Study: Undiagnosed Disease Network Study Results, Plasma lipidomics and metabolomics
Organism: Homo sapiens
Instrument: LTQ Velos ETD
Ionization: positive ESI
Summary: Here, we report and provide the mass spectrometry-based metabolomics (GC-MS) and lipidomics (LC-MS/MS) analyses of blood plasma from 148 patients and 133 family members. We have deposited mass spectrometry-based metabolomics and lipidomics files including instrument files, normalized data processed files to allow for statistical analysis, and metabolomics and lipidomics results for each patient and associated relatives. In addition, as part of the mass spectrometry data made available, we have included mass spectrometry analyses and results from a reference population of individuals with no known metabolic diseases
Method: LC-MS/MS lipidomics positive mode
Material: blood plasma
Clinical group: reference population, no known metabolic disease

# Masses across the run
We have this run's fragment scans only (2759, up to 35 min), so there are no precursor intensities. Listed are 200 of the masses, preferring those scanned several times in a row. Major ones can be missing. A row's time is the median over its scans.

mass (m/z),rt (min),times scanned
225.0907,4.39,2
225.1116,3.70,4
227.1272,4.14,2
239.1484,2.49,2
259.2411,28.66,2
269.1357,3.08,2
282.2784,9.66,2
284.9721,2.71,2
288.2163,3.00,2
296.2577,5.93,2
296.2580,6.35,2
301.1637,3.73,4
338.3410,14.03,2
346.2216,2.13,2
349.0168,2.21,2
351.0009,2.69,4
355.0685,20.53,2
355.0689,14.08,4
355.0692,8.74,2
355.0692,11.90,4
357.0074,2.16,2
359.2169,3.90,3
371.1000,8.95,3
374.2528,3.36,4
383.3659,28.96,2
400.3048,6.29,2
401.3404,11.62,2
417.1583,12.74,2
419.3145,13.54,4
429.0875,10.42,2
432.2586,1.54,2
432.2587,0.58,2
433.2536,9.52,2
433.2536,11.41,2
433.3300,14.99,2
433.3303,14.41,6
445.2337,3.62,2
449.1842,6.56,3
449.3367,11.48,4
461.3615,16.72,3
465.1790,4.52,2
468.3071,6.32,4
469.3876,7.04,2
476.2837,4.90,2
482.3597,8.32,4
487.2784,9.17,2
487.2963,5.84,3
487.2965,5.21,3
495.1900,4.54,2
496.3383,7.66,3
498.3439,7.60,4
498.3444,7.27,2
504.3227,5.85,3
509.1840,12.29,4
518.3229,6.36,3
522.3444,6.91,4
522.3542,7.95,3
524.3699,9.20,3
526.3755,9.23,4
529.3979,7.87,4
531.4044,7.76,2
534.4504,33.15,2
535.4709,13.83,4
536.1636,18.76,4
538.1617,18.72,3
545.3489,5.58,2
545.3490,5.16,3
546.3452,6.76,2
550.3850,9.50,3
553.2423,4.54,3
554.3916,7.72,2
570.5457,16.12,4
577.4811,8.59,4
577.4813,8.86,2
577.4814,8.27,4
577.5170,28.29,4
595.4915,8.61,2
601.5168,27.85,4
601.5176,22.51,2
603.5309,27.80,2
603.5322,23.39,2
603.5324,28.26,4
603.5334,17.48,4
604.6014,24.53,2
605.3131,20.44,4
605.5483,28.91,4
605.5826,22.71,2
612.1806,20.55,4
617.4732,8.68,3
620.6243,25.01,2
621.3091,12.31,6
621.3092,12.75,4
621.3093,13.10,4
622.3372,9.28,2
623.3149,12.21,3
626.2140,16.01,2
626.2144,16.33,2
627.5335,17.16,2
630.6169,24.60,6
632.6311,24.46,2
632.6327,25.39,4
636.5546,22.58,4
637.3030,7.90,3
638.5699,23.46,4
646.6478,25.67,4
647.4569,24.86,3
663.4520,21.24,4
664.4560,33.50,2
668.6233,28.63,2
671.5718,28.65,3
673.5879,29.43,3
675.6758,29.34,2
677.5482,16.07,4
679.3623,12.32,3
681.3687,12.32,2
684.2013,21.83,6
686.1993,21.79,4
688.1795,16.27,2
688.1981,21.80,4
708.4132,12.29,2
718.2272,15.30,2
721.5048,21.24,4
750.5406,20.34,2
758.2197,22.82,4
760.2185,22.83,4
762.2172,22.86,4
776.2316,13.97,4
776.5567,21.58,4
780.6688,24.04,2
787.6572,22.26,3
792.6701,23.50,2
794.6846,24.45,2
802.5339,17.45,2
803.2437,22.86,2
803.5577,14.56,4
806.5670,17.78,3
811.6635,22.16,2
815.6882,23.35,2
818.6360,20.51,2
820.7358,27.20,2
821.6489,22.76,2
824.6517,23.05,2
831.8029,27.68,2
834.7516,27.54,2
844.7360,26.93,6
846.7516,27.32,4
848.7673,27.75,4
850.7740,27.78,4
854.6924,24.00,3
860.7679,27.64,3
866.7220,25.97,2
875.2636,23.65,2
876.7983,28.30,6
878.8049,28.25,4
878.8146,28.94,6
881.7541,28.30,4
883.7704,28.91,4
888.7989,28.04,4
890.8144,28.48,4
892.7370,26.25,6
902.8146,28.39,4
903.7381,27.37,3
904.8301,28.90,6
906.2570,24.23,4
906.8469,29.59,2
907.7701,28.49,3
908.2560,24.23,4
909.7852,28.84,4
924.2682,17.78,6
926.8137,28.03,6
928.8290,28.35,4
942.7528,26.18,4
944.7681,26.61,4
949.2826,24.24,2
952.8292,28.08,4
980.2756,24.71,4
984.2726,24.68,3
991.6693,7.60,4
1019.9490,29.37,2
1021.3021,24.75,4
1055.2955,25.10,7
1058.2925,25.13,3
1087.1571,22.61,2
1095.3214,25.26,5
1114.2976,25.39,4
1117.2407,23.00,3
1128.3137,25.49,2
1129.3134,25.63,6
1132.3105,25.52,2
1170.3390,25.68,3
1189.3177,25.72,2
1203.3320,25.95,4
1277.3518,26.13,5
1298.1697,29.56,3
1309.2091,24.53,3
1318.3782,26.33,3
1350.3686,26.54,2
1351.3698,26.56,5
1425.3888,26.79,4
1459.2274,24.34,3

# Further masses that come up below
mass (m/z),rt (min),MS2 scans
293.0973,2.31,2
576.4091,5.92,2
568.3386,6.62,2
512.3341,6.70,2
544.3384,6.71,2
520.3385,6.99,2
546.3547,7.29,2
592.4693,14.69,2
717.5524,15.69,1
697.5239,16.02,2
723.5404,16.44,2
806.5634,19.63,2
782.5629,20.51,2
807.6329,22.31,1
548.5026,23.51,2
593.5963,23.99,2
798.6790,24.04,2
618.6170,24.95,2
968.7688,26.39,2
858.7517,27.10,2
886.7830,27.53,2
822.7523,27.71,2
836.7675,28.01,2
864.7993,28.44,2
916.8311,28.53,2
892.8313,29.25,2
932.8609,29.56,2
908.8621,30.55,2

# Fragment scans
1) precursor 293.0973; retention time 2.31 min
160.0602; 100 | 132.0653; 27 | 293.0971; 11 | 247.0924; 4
[M+H]+ of C10H16N2O8: EDTA, O=C(O)CN(CCN(CC(=O)O)CC(=O)O)CC(=O)O. Estimated probability 0.94. Class: Carboxylic acids and derivatives.
Peak formulas, by exact mass: m/z 293.0971 C10H17N2O8+ precursor | m/z 160.0602 C6H10NO4+ | m/z 132.0653 C5H10NO3+
Structure candidates for C10H16N2O8 [M+H]+, most likely first: EDTA, O=C(O)CN(CCN(CC(=O)O)CC(=O)O)CC(=O)O: 94% | something else: 6%

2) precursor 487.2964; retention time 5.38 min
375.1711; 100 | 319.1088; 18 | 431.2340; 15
[M+H]+ of C29H43O4P; best candidate, uncertain: CC(C)(C)c1cc2c(c(C(C)(C)C)c1)OP(=O)(O)Oc1c(cc(C(C)(C)C)cc1C(C)(C)C)C2. Estimated probability 0.53. Class: Organic phosphoric acids and derivatives.
Peak formulas, by exact mass: m/z 431.2340 C25H36O4P+ (loss of C4H8) | m/z 375.1711 C21H28O4P+ | m/z 319.1088 C17H20O4P+
Structure candidates for C29H43O4P [M+H]+, most likely first: CC(C)(C)c1cc2c(c(C(C)(C)C)c1)OP(=O)(O)Oc1c(cc(C(C)(C)C)cc1C(C)(C)C)C2: 53% | CC(C)(C)c1ccc2c(C(C)(C)C)c1Cc1c(C(C)(C)C)ccc(c1C(C)(C)C)OP(=O)(O)O2: 4% | COP1(=O)Oc2c(cc(C(C)(C)C)cc2C(C)(C)C)-c2cc(C(C)(C)C)cc(C(C)(C)C)c2O1: 4% | CC(C)(C)c1cc2c(c(C(C)(C)C)c1)Cc1c(cc(C(C)(C)C)cc1C(C)(C)C)OP(=O)(O)O2: 4% | something else: 35%

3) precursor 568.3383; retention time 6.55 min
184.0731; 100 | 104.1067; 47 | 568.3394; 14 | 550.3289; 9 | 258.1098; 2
[M+H]+ of LPC 22:6, C30H50NO7P (rule-based lipid annotation).
Peak formulas, by exact mass: m/z 568.3394 C30H51NO7P+ precursor | m/z 550.3289 C30H49NO6P+ (loss of H2O) | m/z 184.0731 C5H15NO4P+ | m/z 104.1067 C5H14NO+

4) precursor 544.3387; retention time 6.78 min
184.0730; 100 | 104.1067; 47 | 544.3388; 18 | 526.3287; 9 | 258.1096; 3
[M+H]+ of LPC 20:4, C28H50NO7P (rule-based lipid annotation). Double-bond position and branching are not determined.
Peak formulas, by exact mass: m/z 544.3388 C28H51NO7P+ precursor | m/z 526.3287 C28H49NO6P+ (loss of H2O) | m/z 184.0730 C5H15NO4P+ | m/z 104.1067 C5H14NO+

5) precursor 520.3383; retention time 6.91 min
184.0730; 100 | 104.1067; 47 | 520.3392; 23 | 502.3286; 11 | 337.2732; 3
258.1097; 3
LPC 18:2, C26H50NO7P, [M+H]+; lysophosphatidylcholine by its class-specific fragments.
Peak formulas, by exact mass: m/z 520.3392 C26H51NO7P+ precursor | m/z 502.3286 C26H49NO6P+ (loss of H2O) | m/z 184.0730 C5H15NO4P+ | m/z 104.1067 C5H14NO+

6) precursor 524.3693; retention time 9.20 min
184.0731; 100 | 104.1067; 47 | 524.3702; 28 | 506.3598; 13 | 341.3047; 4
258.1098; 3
Lipid: LPC 18:0 (C26H54NO7P, [M+H]+). Branching and the place of the chain on the backbone are not determined.
Peak formulas, by exact mass: m/z 524.3702 C26H55NO7P+ precursor | m/z 506.3598 C26H53NO6P+ (loss of H2O) | m/z 184.0731 C5H15NO4P+ | m/z 104.1067 C5H14NO+

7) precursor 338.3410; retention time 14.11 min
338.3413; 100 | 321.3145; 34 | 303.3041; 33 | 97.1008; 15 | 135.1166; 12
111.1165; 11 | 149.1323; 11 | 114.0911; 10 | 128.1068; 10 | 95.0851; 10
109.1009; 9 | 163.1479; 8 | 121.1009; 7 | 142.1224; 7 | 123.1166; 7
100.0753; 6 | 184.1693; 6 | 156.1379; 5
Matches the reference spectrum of FA 22:1 amide: C22H43NO, ion [M+H]+. The chain is known only by its carbons and double bonds. Class: fatty acid amide.
Peak formulas, by exact mass: m/z 338.3413 C22H44NO+ precursor | m/z 321.3145 C22H41O+ (loss of NH3) | m/z 303.3041 C22H39+ (loss of H2O + NH3) | m/z 184.1693 C11H22NO+ | m/z 163.1479 C12H19+ | m/z 156.1379 C9H18NO+ | m/z 149.1323 C11H17+ | m/z 142.1224 C8H16NO+ | m/z 135.1166 C10H15+ | m/z 128.1068 C7H14NO+ | m/z 123.1166 C9H15+ | m/z 121.1009 C9H13+ | m/z 114.0911 C6H12NO+ | m/z 111.1165 C8H15+ | m/z 109.1009 C8H13+ | m/z 97.1008 C7H13+

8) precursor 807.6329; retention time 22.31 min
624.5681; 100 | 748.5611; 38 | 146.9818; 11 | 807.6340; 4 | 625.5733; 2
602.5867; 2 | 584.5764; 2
A weak lead: SM 40:2;O2, C45H89N2O6P, [M+Na]+. Estimated probability 0.51.
Peak formulas, by exact mass: m/z 807.6340 C45H89N2NaO6P+ precursor | m/z 748.5611 C42H80NNaO6P+ (loss of C3H9N) | m/z 146.9818 C2H5NaO4P+

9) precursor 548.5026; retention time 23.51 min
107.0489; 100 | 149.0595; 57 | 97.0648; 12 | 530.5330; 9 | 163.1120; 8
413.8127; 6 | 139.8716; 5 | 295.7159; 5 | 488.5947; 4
[M+NH4]+ of C35H62O3; probably Irganox 1076, CCCCCCCCCCCCCCCCCCOC(=O)CCc1cc(C(C)(C)C)c(O)c(C(C)(C)C)c1 or a near isomer. Estimated probability 0.77. Class: Fatty Acyls.
Peak formulas, by exact mass: m/z 163.1120 C11H15O+ | m/z 149.0595 C9H9O2+ | m/z 107.0489 C7H7O+ | m/z 97.0648 C6H9O+
Structure candidates for C35H62O3 [M+NH4]+, most likely first: Irganox 1076, CCCCCCCCCCCCCCCCCCOC(=O)CCc1cc(C(C)(C)C)c(O)c(C(C)(C)C)c1: 39% | docosyl 3-(3-tert-butyl-4-hydroxyphenyl)propanoate, CCCCCCCCCCCCCCCCCCCCCCOC(=O)CCc1ccc(O)c(C(C)(C)C)c1: 13% | hexacosyl 3-(4-hydroxyphenyl)propanoate, CCCCCCCCCCCCCCCCCCCCCCCCCCOC(=O)CCc1ccc(O)cc1: 7% | CCCCCCCCCCCCCCC(CCC)OC(=O)CCc1cc(C(C)(C)C)c(O)c(C(C)(C)C)c1: 4% | CCCCCCCCCCCC(CCCCCC)OC(=O)CCc1cc(C(C)(C)C)c(O)c(C(C)(C)C)c1: 4% | something else: 33%

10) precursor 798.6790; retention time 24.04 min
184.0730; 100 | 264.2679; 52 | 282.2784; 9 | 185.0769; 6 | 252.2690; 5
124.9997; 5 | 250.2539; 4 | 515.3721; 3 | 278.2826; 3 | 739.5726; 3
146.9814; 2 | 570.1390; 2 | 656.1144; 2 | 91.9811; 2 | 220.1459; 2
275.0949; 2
Level 3: HexCer 18:1;O2/23:0 | C47H91NO8 | [M+H]+. Double-bond positions are not determined.
Peak formulas, by exact mass: m/z 282.2784 C18H36NO+ | m/z 264.2679 C18H34N+ | m/z 252.2690 C17H34N+

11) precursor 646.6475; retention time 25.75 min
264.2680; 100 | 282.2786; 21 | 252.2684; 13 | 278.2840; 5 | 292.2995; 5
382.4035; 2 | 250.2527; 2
Fragments are those of a ceramide. Mass fits Cer 18:1;O2/25:0, C43H85NO3, as [M+H-H2O]+. Double-bond positions are not determined.
Peak formulas, by exact mass: m/z 292.2995 C20H38N+ | m/z 282.2786 C18H36NO+ | m/z 278.2840 C19H36N+ | m/z 264.2680 C18H34N+ | m/z 252.2684 C17H34N+

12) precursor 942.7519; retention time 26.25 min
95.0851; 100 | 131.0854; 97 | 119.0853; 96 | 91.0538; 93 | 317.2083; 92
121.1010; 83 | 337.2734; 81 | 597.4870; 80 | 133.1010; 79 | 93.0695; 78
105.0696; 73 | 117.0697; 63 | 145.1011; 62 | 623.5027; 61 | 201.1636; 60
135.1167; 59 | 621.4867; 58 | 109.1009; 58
Lipid: TG 58:11 (C61H96O6, [M+NH4]+). Sum composition; the individual chains are not resolved.
Peak formulas, by exact mass: m/z 623.5027 C41H67O4+ | m/z 621.4867 C41H65O4+ | m/z 597.4870 C39H65O4+ | m/z 337.2734 C21H37O3+ | m/z 201.1636 C15H21+ | m/z 145.1011 C11H13+ | m/z 135.1167 C10H15+ | m/z 133.1010 C10H13+ | m/z 131.0854 C10H11+ | m/z 121.1010 C9H13+ | m/z 119.0853 C9H11+ | m/z 117.0697 C9H9+ | m/z 109.1009 C8H13+ | m/z 105.0696 C8H9+ | m/z 95.0851 C7H11+ | m/z 93.0695 C7H9+ | m/z 91.0538 C7H7+

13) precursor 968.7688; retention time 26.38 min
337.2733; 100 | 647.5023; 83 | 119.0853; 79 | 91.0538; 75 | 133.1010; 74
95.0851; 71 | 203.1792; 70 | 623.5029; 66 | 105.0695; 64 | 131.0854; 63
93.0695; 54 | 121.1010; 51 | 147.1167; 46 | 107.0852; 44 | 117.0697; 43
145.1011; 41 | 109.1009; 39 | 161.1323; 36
Level 3: TG 60:12 | C63H98O6 | [M+NH4]+. Only the total of carbons and double bonds is known.
Peak formulas, by exact mass: m/z 647.5023 C43H67O4+ | m/z 623.5029 C41H67O4+ | m/z 337.2733 C21H37O3+ | m/z 203.1792 C15H23+ | m/z 161.1323 C12H17+ | m/z 147.1167 C11H15+ | m/z 145.1011 C11H13+ | m/z 133.1010 C10H13+ | m/z 131.0854 C10H11+ | m/z 121.1010 C9H13+ | m/z 119.0853 C9H11+ | m/z 117.0697 C9H9+ | m/z 109.1009 C8H13+ | m/z 107.0852 C8H11+ | m/z 105.0695 C8H9+ | m/z 95.0851 C7H11+ | m/z 93.0695 C7H9+ | m/z 91.0538 C7H7+

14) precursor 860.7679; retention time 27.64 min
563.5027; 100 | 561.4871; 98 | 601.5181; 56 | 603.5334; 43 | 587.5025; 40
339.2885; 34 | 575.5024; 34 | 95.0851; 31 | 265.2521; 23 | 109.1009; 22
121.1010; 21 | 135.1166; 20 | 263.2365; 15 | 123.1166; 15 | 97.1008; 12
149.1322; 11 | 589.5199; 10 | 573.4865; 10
Lipid: TG 51:3 (C54H98O6, [M+NH4]+). Sum composition; the individual chains are not resolved.
Peak formulas, by exact mass: m/z 603.5334 C39H71O4+ | m/z 601.5181 C39H69O4+ | m/z 589.5199 C38H69O4+ | m/z 587.5025 C38H67O4+ | m/z 575.5024 C37H67O4+ | m/z 573.4865 C37H65O4+ | m/z 563.5027 C36H67O4+ | m/z 561.4871 C36H65O4+ | m/z 339.2885 C21H39O3+ | m/z 265.2521 C18H33O+ | m/z 263.2365 C18H31O+ | m/z 149.1322 C11H17+ | m/z 135.1166 C10H15+ | m/z 123.1166 C9H15+ | m/z 121.1010 C9H13+ | m/z 109.1009 C8H13+ | m/z 97.1008 C7H13+ | m/z 95.0851 C7H11+

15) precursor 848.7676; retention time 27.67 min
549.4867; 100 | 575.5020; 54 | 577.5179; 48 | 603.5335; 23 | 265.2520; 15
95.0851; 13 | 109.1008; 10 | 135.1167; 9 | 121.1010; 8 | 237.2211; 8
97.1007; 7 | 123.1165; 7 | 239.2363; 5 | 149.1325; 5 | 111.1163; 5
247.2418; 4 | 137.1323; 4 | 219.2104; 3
Lipid: TG 50:2 (C53H98O6, [M+NH4]+). Only the total of carbons and double bonds is known.
Peak formulas, by exact mass: m/z 603.5335 C39H71O4+ | m/z 577.5179 C37H69O4+ | m/z 575.5020 C37H67O4+ | m/z 549.4867 C35H65O4+ | m/z 265.2520 C18H33O+ | m/z 247.2418 C18H31+ | m/z 239.2363 C16H31O+ | m/z 237.2211 C16H29O+ | m/z 149.1325 C11H17+ | m/z 135.1167 C10H15+ | m/z 123.1165 C9H15+ | m/z 121.1010 C9H13+ | m/z 111.1163 C8H15+ | m/z 109.1008 C8H13+ | m/z 97.1007 C7H13+ | m/z 95.0851 C7H11+

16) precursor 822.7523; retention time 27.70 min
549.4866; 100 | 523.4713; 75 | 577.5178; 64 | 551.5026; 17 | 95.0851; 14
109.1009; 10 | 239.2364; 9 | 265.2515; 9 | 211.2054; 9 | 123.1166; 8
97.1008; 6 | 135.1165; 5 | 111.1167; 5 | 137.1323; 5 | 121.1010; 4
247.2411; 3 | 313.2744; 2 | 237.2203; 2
Lipid: TG 48:1 (C51H96O6, [M+NH4]+). Sum composition; the individual chains are not resolved.
Peak formulas, by exact mass: m/z 577.5178 C37H69O4+ | m/z 551.5026 C35H67O4+ | m/z 549.4866 C35H65O4+ | m/z 523.4713 C33H63O4+ | m/z 265.2515 C18H33O+ | m/z 239.2364 C16H31O+ | m/z 211.2054 C14H27O+ | m/z 137.1323 C10H17+ | m/z 135.1165 C10H15+ | m/z 123.1166 C9H15+ | m/z 121.1010 C9H13+ | m/z 111.1167 C8H15+ | m/z 109.1009 C8H13+ | m/z 97.1008 C7H13+ | m/z 95.0851 C7H11+

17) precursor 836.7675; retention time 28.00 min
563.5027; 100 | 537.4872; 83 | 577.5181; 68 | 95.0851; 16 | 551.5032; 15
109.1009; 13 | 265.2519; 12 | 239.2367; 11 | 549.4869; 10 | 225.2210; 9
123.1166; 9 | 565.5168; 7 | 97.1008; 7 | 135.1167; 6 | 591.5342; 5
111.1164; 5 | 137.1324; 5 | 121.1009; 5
Level 3: TG 49:1 | C52H98O6 | [M+NH4]+.
Peak formulas, by exact mass: m/z 591.5342 C38H71O4+ | m/z 577.5181 C37H69O4+ | m/z 565.5168 C36H69O4+ | m/z 563.5027 C36H67O4+ | m/z 551.5032 C35H67O4+ | m/z 549.4869 C35H65O4+ | m/z 537.4872 C34H65O4+ | m/z 265.2519 C18H33O+ | m/z 239.2367 C16H31O+ | m/z 225.2210 C15H29O+ | m/z 137.1324 C10H17+ | m/z 135.1167 C10H15+ | m/z 123.1166 C9H15+ | m/z 121.1009 C9H13+ | m/z 111.1164 C8H15+ | m/z 109.1009 C8H13+ | m/z 97.1008 C7H13+ | m/z 95.0851 C7H11+

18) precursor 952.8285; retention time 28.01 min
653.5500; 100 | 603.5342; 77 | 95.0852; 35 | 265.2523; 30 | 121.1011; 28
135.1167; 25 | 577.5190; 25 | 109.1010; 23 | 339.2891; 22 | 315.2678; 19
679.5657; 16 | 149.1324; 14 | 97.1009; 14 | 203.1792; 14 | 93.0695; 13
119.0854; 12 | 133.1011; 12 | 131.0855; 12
Level 3: TG 58:6 | C61H106O6 | [M+NH4]+. Sum composition; the individual chains are not resolved.
Peak formulas, by exact mass: m/z 679.5657 C45H75O4+ | m/z 653.5500 C43H73O4+ | m/z 603.5342 C39H71O4+ | m/z 577.5190 C37H69O4+ | m/z 339.2891 C21H39O3+ | m/z 315.2678 C22H35O+ | m/z 265.2523 C18H33O+ | m/z 203.1792 C15H23+ | m/z 149.1324 C11H17+ | m/z 135.1167 C10H15+ | m/z 133.1011 C10H13+ | m/z 131.0855 C10H11+ | m/z 121.1011 C9H13+ | m/z 119.0854 C9H11+ | m/z 109.1010 C8H13+ | m/z 97.1009 C7H13+ | m/z 95.0852 C7H11+ | m/z 93.0695 C7H9+

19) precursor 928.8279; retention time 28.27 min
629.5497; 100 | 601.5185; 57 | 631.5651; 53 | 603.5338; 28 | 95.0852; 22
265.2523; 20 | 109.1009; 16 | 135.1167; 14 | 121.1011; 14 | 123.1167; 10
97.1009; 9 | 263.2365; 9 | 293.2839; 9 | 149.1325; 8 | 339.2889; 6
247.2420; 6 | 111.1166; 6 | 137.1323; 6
Level 3: TG 56:4 | C59H106O6 | [M+NH4]+. Only the total of carbons and double bonds is known.
Peak formulas, by exact mass: m/z 631.5651 C41H75O4+ | m/z 629.5497 C41H73O4+ | m/z 603.5338 C39H71O4+ | m/z 601.5185 C39H69O4+ | m/z 339.2889 C21H39O3+ | m/z 293.2839 C20H37O+ | m/z 265.2523 C18H33O+ | m/z 263.2365 C18H31O+ | m/z 247.2420 C18H31+ | m/z 149.1325 C11H17+ | m/z 137.1323 C10H17+ | m/z 135.1167 C10H15+ | m/z 123.1167 C9H15+ | m/z 121.1011 C9H13+ | m/z 111.1166 C8H15+ | m/z 109.1009 C8H13+ | m/z 97.1009 C7H13+ | m/z 95.0852 C7H11+

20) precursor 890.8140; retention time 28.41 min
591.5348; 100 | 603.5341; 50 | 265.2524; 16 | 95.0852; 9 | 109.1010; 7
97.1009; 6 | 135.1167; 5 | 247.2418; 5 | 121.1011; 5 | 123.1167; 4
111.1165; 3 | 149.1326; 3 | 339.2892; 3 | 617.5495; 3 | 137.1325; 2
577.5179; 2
triacylglycerol; TG 53:2; C56H104O6; [M+NH4]+. Sum composition; the individual chains are not resolved.
Peak formulas, by exact mass: m/z 603.5341 C39H71O4+ | m/z 591.5348 C38H71O4+ | m/z 265.2524 C18H33O+ | m/z 247.2418 C18H31+ | m/z 135.1167 C10H15+ | m/z 123.1167 C9H15+ | m/z 121.1011 C9H13+ | m/z 109.1010 C8H13+ | m/z 97.1009 C7H13+ | m/z 95.0852 C7H11+

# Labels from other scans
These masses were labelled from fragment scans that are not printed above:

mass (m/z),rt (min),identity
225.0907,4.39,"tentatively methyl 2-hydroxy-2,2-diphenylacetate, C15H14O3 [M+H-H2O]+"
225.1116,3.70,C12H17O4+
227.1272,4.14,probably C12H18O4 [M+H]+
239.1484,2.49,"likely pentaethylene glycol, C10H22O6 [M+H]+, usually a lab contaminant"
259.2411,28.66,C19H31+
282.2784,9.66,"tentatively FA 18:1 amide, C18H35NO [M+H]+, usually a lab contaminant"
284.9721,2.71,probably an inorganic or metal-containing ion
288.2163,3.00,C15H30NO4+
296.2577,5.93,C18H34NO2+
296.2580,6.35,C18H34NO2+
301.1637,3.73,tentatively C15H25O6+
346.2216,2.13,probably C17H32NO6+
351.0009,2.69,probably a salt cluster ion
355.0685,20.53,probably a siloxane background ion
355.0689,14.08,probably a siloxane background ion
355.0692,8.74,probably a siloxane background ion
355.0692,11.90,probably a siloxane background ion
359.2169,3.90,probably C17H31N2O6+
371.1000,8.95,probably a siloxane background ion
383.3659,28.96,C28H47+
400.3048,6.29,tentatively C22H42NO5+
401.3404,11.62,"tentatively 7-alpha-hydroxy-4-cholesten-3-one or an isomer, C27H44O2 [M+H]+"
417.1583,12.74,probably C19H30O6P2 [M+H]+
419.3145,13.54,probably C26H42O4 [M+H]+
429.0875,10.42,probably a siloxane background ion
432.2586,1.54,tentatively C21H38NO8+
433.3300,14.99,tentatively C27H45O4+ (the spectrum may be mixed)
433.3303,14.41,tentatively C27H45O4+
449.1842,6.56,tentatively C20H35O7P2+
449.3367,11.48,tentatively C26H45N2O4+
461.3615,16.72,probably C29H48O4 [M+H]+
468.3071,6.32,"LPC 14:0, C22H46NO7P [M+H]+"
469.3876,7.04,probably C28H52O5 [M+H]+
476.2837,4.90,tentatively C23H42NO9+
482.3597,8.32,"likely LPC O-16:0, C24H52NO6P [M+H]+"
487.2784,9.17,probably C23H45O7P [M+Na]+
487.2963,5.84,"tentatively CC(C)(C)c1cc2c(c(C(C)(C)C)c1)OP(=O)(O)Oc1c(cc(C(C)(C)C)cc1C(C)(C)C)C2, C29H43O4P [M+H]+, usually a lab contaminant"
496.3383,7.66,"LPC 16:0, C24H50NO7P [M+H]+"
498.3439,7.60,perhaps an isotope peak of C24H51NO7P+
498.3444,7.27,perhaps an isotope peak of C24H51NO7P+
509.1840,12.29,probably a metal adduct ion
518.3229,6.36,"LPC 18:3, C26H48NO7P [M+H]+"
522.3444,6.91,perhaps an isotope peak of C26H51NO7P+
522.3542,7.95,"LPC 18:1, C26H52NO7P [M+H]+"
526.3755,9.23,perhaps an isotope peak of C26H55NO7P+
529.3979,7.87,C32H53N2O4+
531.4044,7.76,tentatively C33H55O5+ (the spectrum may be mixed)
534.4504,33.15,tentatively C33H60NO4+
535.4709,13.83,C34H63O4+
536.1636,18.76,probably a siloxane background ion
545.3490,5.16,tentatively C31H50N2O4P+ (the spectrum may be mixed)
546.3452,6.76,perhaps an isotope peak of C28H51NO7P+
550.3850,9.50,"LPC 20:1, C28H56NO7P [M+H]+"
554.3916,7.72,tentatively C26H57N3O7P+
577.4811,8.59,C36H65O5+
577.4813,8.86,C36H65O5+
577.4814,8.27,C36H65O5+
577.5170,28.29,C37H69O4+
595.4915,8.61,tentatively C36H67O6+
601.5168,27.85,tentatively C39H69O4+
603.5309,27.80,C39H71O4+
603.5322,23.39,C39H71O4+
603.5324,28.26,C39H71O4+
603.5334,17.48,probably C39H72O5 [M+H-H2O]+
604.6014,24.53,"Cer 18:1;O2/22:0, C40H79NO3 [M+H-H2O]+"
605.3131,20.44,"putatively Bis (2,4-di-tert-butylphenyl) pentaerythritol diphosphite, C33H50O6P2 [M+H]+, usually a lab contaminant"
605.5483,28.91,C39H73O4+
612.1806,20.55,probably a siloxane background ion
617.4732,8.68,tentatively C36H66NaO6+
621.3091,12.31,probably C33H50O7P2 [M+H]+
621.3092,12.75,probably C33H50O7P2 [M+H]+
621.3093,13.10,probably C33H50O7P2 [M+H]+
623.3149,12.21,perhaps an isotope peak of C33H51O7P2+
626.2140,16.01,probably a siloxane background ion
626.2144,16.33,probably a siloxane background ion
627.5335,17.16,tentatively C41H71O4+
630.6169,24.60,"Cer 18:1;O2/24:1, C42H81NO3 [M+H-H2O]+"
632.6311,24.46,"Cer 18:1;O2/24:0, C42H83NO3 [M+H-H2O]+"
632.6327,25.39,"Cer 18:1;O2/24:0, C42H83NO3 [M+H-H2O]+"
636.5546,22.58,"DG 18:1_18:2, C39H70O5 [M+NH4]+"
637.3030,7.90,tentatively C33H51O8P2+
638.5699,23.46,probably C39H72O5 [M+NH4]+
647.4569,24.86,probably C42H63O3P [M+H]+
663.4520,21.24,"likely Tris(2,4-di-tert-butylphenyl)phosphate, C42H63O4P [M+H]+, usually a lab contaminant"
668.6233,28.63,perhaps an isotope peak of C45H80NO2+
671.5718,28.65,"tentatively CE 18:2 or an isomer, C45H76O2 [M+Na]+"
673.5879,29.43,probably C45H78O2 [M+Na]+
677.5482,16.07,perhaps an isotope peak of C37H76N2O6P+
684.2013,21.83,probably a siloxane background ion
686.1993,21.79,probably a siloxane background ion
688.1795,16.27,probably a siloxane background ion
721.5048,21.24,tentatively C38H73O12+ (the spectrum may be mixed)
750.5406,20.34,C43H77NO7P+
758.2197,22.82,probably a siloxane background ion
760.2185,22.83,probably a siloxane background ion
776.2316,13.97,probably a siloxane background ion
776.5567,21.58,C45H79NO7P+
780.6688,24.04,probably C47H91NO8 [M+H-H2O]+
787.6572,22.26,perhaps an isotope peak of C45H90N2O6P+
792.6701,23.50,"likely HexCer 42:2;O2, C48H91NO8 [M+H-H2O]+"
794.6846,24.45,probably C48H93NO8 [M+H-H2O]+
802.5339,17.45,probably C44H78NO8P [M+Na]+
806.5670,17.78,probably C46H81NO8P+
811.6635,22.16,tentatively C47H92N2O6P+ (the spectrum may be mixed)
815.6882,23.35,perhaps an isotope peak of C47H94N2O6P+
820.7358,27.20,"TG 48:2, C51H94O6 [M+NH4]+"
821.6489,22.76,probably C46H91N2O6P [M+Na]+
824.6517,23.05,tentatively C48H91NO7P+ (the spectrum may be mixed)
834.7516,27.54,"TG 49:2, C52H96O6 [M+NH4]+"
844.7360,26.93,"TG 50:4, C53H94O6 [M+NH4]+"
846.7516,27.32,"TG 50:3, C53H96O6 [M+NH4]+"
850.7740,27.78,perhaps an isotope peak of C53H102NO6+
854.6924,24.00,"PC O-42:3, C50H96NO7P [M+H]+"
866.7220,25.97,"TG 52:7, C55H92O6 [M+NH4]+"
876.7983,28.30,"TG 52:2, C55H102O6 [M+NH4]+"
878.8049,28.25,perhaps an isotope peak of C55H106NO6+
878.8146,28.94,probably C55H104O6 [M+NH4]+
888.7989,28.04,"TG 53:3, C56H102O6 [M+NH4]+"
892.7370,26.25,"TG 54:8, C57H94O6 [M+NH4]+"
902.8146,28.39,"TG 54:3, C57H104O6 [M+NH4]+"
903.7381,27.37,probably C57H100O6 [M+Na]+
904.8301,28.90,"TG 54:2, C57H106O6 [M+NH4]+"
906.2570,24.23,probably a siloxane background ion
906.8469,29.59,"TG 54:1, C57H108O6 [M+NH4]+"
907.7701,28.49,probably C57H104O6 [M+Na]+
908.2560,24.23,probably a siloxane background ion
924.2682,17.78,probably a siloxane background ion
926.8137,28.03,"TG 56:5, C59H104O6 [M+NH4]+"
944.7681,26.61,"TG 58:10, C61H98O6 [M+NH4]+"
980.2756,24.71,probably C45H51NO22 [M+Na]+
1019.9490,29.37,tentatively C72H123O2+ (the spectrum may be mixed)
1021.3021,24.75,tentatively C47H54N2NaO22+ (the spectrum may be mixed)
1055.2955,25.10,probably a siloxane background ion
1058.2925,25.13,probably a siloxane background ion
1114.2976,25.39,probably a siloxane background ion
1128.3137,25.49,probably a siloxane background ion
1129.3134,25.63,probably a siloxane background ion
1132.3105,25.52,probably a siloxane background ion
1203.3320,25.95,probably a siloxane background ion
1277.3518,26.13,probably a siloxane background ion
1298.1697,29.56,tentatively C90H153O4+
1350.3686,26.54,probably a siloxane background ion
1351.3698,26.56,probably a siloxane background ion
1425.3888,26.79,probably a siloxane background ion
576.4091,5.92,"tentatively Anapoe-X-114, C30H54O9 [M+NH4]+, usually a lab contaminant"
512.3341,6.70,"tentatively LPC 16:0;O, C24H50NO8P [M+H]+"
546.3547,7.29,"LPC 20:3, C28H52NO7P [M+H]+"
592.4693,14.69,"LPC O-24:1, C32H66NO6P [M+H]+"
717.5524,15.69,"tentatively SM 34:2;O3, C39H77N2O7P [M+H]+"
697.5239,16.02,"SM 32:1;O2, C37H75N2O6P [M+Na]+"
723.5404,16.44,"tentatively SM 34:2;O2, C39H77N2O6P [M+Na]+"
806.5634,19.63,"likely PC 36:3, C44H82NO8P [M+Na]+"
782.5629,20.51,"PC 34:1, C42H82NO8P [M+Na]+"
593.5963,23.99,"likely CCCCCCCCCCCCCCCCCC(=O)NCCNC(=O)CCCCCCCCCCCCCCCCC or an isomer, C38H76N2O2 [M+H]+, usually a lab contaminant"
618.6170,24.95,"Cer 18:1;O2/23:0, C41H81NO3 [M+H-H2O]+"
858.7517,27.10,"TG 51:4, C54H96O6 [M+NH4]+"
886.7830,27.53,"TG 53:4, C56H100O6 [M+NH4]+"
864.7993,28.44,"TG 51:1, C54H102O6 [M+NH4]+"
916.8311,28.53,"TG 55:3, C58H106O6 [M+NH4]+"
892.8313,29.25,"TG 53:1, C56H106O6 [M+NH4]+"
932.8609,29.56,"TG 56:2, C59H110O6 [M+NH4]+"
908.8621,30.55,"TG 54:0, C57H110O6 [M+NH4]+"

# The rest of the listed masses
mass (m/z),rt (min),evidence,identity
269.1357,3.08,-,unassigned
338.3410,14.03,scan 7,"putatively FA 22:1 amide, C22H43NO [M+H]+, usually a lab contaminant"
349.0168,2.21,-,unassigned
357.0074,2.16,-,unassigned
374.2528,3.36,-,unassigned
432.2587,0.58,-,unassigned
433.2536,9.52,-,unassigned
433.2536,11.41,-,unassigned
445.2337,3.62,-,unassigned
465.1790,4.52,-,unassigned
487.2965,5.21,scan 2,"tentatively CC(C)(C)c1cc2c(c(C(C)(C)C)c1)OP(=O)(O)Oc1c(cc(C(C)(C)C)cc1C(C)(C)C)C2, C29H43O4P [M+H]+, usually a lab contaminant"
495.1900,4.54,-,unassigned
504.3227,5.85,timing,"probably [M+NH4]+ of the molecule that gives 487.2963 (C29H43O4P), usually a lab contaminant"
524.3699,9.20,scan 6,"LPC 18:0, C26H54NO7P [M+H]+"
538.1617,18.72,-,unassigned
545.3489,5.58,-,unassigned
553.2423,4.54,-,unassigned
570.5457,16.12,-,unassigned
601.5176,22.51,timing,probably [M+H-H2O]+ of the molecule that gives 636.5546 (DG 18:1_18:2)
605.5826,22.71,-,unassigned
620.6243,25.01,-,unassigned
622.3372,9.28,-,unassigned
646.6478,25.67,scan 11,"Cer 18:1;O2/25:0, C43H85NO3 [M+H-H2O]+"
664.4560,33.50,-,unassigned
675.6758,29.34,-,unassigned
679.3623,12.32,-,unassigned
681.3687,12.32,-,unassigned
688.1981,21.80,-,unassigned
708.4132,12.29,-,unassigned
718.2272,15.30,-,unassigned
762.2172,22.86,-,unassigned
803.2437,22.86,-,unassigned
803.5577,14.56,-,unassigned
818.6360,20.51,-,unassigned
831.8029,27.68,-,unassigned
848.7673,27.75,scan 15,"TG 50:2, C53H98O6 [M+NH4]+"
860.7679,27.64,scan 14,"TG 51:3, C54H98O6 [M+NH4]+"
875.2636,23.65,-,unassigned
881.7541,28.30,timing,probably [M+Na]+ of the molecule that gives 876.7983 (TG 52:2)
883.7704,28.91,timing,probably [M+Na]+ of the molecule that gives 878.8146 (C55H104O6)
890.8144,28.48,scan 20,"TG 53:2, C56H104O6 [M+NH4]+"
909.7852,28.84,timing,probably [M+Na]+ of the molecule that gives 904.8301 (TG 54:2)
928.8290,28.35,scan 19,"TG 56:4, C59H106O6 [M+NH4]+"
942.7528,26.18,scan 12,"TG 58:11, C61H96O6 [M+NH4]+"
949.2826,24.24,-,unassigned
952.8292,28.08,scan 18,"TG 58:6, C61H106O6 [M+NH4]+"
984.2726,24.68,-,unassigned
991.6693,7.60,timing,probably [2M+H]+ of the molecule that gives 496.3383 (LPC 16:0)
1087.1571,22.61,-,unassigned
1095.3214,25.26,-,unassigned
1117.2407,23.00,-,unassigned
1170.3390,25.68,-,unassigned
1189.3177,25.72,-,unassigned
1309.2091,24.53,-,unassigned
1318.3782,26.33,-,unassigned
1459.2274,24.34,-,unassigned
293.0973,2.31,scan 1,"EDTA, C10H16N2O8 [M+H]+, usually a lab contaminant"
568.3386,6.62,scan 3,"LPC 22:6, C30H50NO7P [M+H]+"
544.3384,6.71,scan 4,"LPC 20:4, C28H50NO7P [M+H]+"
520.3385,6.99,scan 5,"LPC 18:2, C26H50NO7P [M+H]+"
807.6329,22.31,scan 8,"tentatively SM 40:2;O2, C45H89N2O6P [M+Na]+"
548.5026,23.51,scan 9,"likely Irganox 1076 or an isomer, C35H62O3 [M+NH4]+, usually a lab contaminant"
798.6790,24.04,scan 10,"HexCer 18:1;O2/23:0, C47H91NO8 [M+H]+"
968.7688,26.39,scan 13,"TG 60:12, C63H98O6 [M+NH4]+"
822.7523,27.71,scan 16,"TG 48:1, C51H96O6 [M+NH4]+"
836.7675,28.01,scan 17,"TG 49:1, C52H98O6 [M+NH4]+"

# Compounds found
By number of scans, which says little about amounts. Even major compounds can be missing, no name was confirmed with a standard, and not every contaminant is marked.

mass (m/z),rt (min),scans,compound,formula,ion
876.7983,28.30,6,TG 52:2,C55H102O6,[M+NH4]+
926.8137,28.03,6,TG 56:5,C59H104O6,[M+NH4]+
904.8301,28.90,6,TG 54:2,C57H106O6,[M+NH4]+
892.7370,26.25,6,TG 54:8,C57H94O6,[M+NH4]+
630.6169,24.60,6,Cer 18:1;O2/24:1,C42H81NO3,[M+H-H2O]+
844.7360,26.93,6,TG 50:4,C53H94O6,[M+NH4]+
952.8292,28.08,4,TG 58:6,C61H106O6,[M+NH4]+
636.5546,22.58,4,DG 18:1_18:2,C39H70O5,[M+NH4]+
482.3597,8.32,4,likely LPC O-16:0,C24H52NO6P,[M+H]+
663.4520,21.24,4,"likely Tris(2,4-di-tert-butylphenyl)phosphate, usually a lab contaminant",C42H63O4P,[M+H]+
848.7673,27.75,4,TG 50:2,C53H98O6,[M+NH4]+
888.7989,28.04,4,TG 53:3,C56H102O6,[M+NH4]+
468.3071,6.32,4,LPC 14:0,C22H46NO7P,[M+H]+
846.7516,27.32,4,TG 50:3,C53H96O6,[M+NH4]+
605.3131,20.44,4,"putatively Bis (2,4-di-tert-butylphenyl) pentaerythritol diphosphite, usually a lab contaminant",C33H50O6P2,[M+H]+
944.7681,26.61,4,TG 58:10,C61H98O6,[M+NH4]+
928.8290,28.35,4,TG 56:4,C59H106O6,[M+NH4]+
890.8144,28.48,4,TG 53:2,C56H104O6,[M+NH4]+
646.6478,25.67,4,Cer 18:1;O2/25:0,C43H85NO3,[M+H-H2O]+
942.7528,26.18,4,TG 58:11,C61H96O6,[M+NH4]+
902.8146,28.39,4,TG 54:3,C57H104O6,[M+NH4]+
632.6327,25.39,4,Cer 18:1;O2/24:0,C42H83NO3,[M+H-H2O]+
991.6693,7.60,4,LPC 16:0,C24H50NO7P,probably [2M+H]+
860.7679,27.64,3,TG 51:3,C54H98O6,[M+NH4]+
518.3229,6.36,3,LPC 18:3,C26H48NO7P,[M+H]+
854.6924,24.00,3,PC O-42:3,C50H96NO7P,[M+H]+
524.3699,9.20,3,LPC 18:0,C26H54NO7P,[M+H]+
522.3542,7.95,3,LPC 18:1,C26H52NO7P,[M+H]+
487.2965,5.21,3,"tentatively CC(C)(C)c1cc2c(c(C(C)(C)C)c1)OP(=O)(O)Oc1c(cc(C(C)(C)C)cc1C(C)(C)C)C2, usually a lab contaminant",C29H43O4P,[M+H]+
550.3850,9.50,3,LPC 20:1,C28H56NO7P,[M+H]+
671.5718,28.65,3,tentatively CE 18:2 or an isomer,C45H76O2,[M+Na]+
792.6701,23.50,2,likely HexCer 42:2;O2,C48H91NO8,[M+H-H2O]+
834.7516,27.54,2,TG 49:2,C52H96O6,[M+NH4]+
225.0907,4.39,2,"tentatively methyl 2-hydroxy-2,2-diphenylacetate",C15H14O3,[M+H-H2O]+
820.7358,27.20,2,TG 48:2,C51H94O6,[M+NH4]+
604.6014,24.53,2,Cer 18:1;O2/22:0,C40H79NO3,[M+H-H2O]+
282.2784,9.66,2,"tentatively FA 18:1 amide, usually a lab contaminant",C18H35NO,[M+H]+
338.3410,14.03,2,"putatively FA 22:1 amide, usually a lab contaminant",C22H43NO,[M+H]+
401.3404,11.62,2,tentatively 7-alpha-hydroxy-4-cholesten-3-one or an isomer,C27H44O2,[M+H]+
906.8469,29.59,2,TG 54:1,C57H108O6,[M+NH4]+
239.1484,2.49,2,"likely pentaethylene glycol, usually a lab contaminant",C10H22O6,[M+H]+
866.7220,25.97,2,TG 52:7,C55H92O6,[M+NH4]+
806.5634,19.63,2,likely PC 36:3,C44H82NO8P,[M+Na]+
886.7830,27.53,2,TG 53:4,C56H100O6,[M+NH4]+
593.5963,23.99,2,"likely CCCCCCCCCCCCCCCCCC(=O)NCCNC(=O)CCCCCCCCCCCCCCCCC or an isomer, usually a lab contaminant",C38H76N2O2,[M+H]+
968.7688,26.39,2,TG 60:12,C63H98O6,[M+NH4]+
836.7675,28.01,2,TG 49:1,C52H98O6,[M+NH4]+
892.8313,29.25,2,TG 53:1,C56H106O6,[M+NH4]+
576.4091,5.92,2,"tentatively Anapoe-X-114, usually a lab contaminant",C30H54O9,[M+NH4]+
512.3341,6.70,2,tentatively LPC 16:0;O,C24H50NO8P,[M+H]+
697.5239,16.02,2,SM 32:1;O2,C37H75N2O6P,[M+Na]+
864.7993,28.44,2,TG 51:1,C54H102O6,[M+NH4]+
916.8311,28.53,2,TG 55:3,C58H106O6,[M+NH4]+
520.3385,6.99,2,LPC 18:2,C26H50NO7P,[M+H]+
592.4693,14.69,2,LPC O-24:1,C32H66NO6P,[M+H]+
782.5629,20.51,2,PC 34:1,C42H82NO8P,[M+Na]+
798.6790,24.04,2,HexCer 18:1;O2/23:0,C47H91NO8,[M+H]+
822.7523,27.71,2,TG 48:1,C51H96O6,[M+NH4]+
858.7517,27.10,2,TG 51:4,C54H96O6,[M+NH4]+
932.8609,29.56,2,TG 56:2,C59H110O6,[M+NH4]+
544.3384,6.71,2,LPC 20:4,C28H50NO7P,[M+H]+
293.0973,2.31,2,"EDTA, usually a lab contaminant",C10H16N2O8,[M+H]+
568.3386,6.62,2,LPC 22:6,C30H50NO7P,[M+H]+
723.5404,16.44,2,tentatively SM 34:2;O2,C39H77N2O6P,[M+Na]+
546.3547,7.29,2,LPC 20:3,C28H52NO7P,[M+H]+
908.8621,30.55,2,TG 54:0,C57H110O6,[M+NH4]+
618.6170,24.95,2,Cer 18:1;O2/23:0,C41H81NO3,[M+H-H2O]+
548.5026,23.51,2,"likely Irganox 1076 or an isomer, usually a lab contaminant",C35H62O3,[M+NH4]+
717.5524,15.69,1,tentatively SM 34:2;O3,C39H77N2O7P,[M+H]+
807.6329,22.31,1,tentatively SM 40:2;O2,C45H89N2O6P,[M+Na]+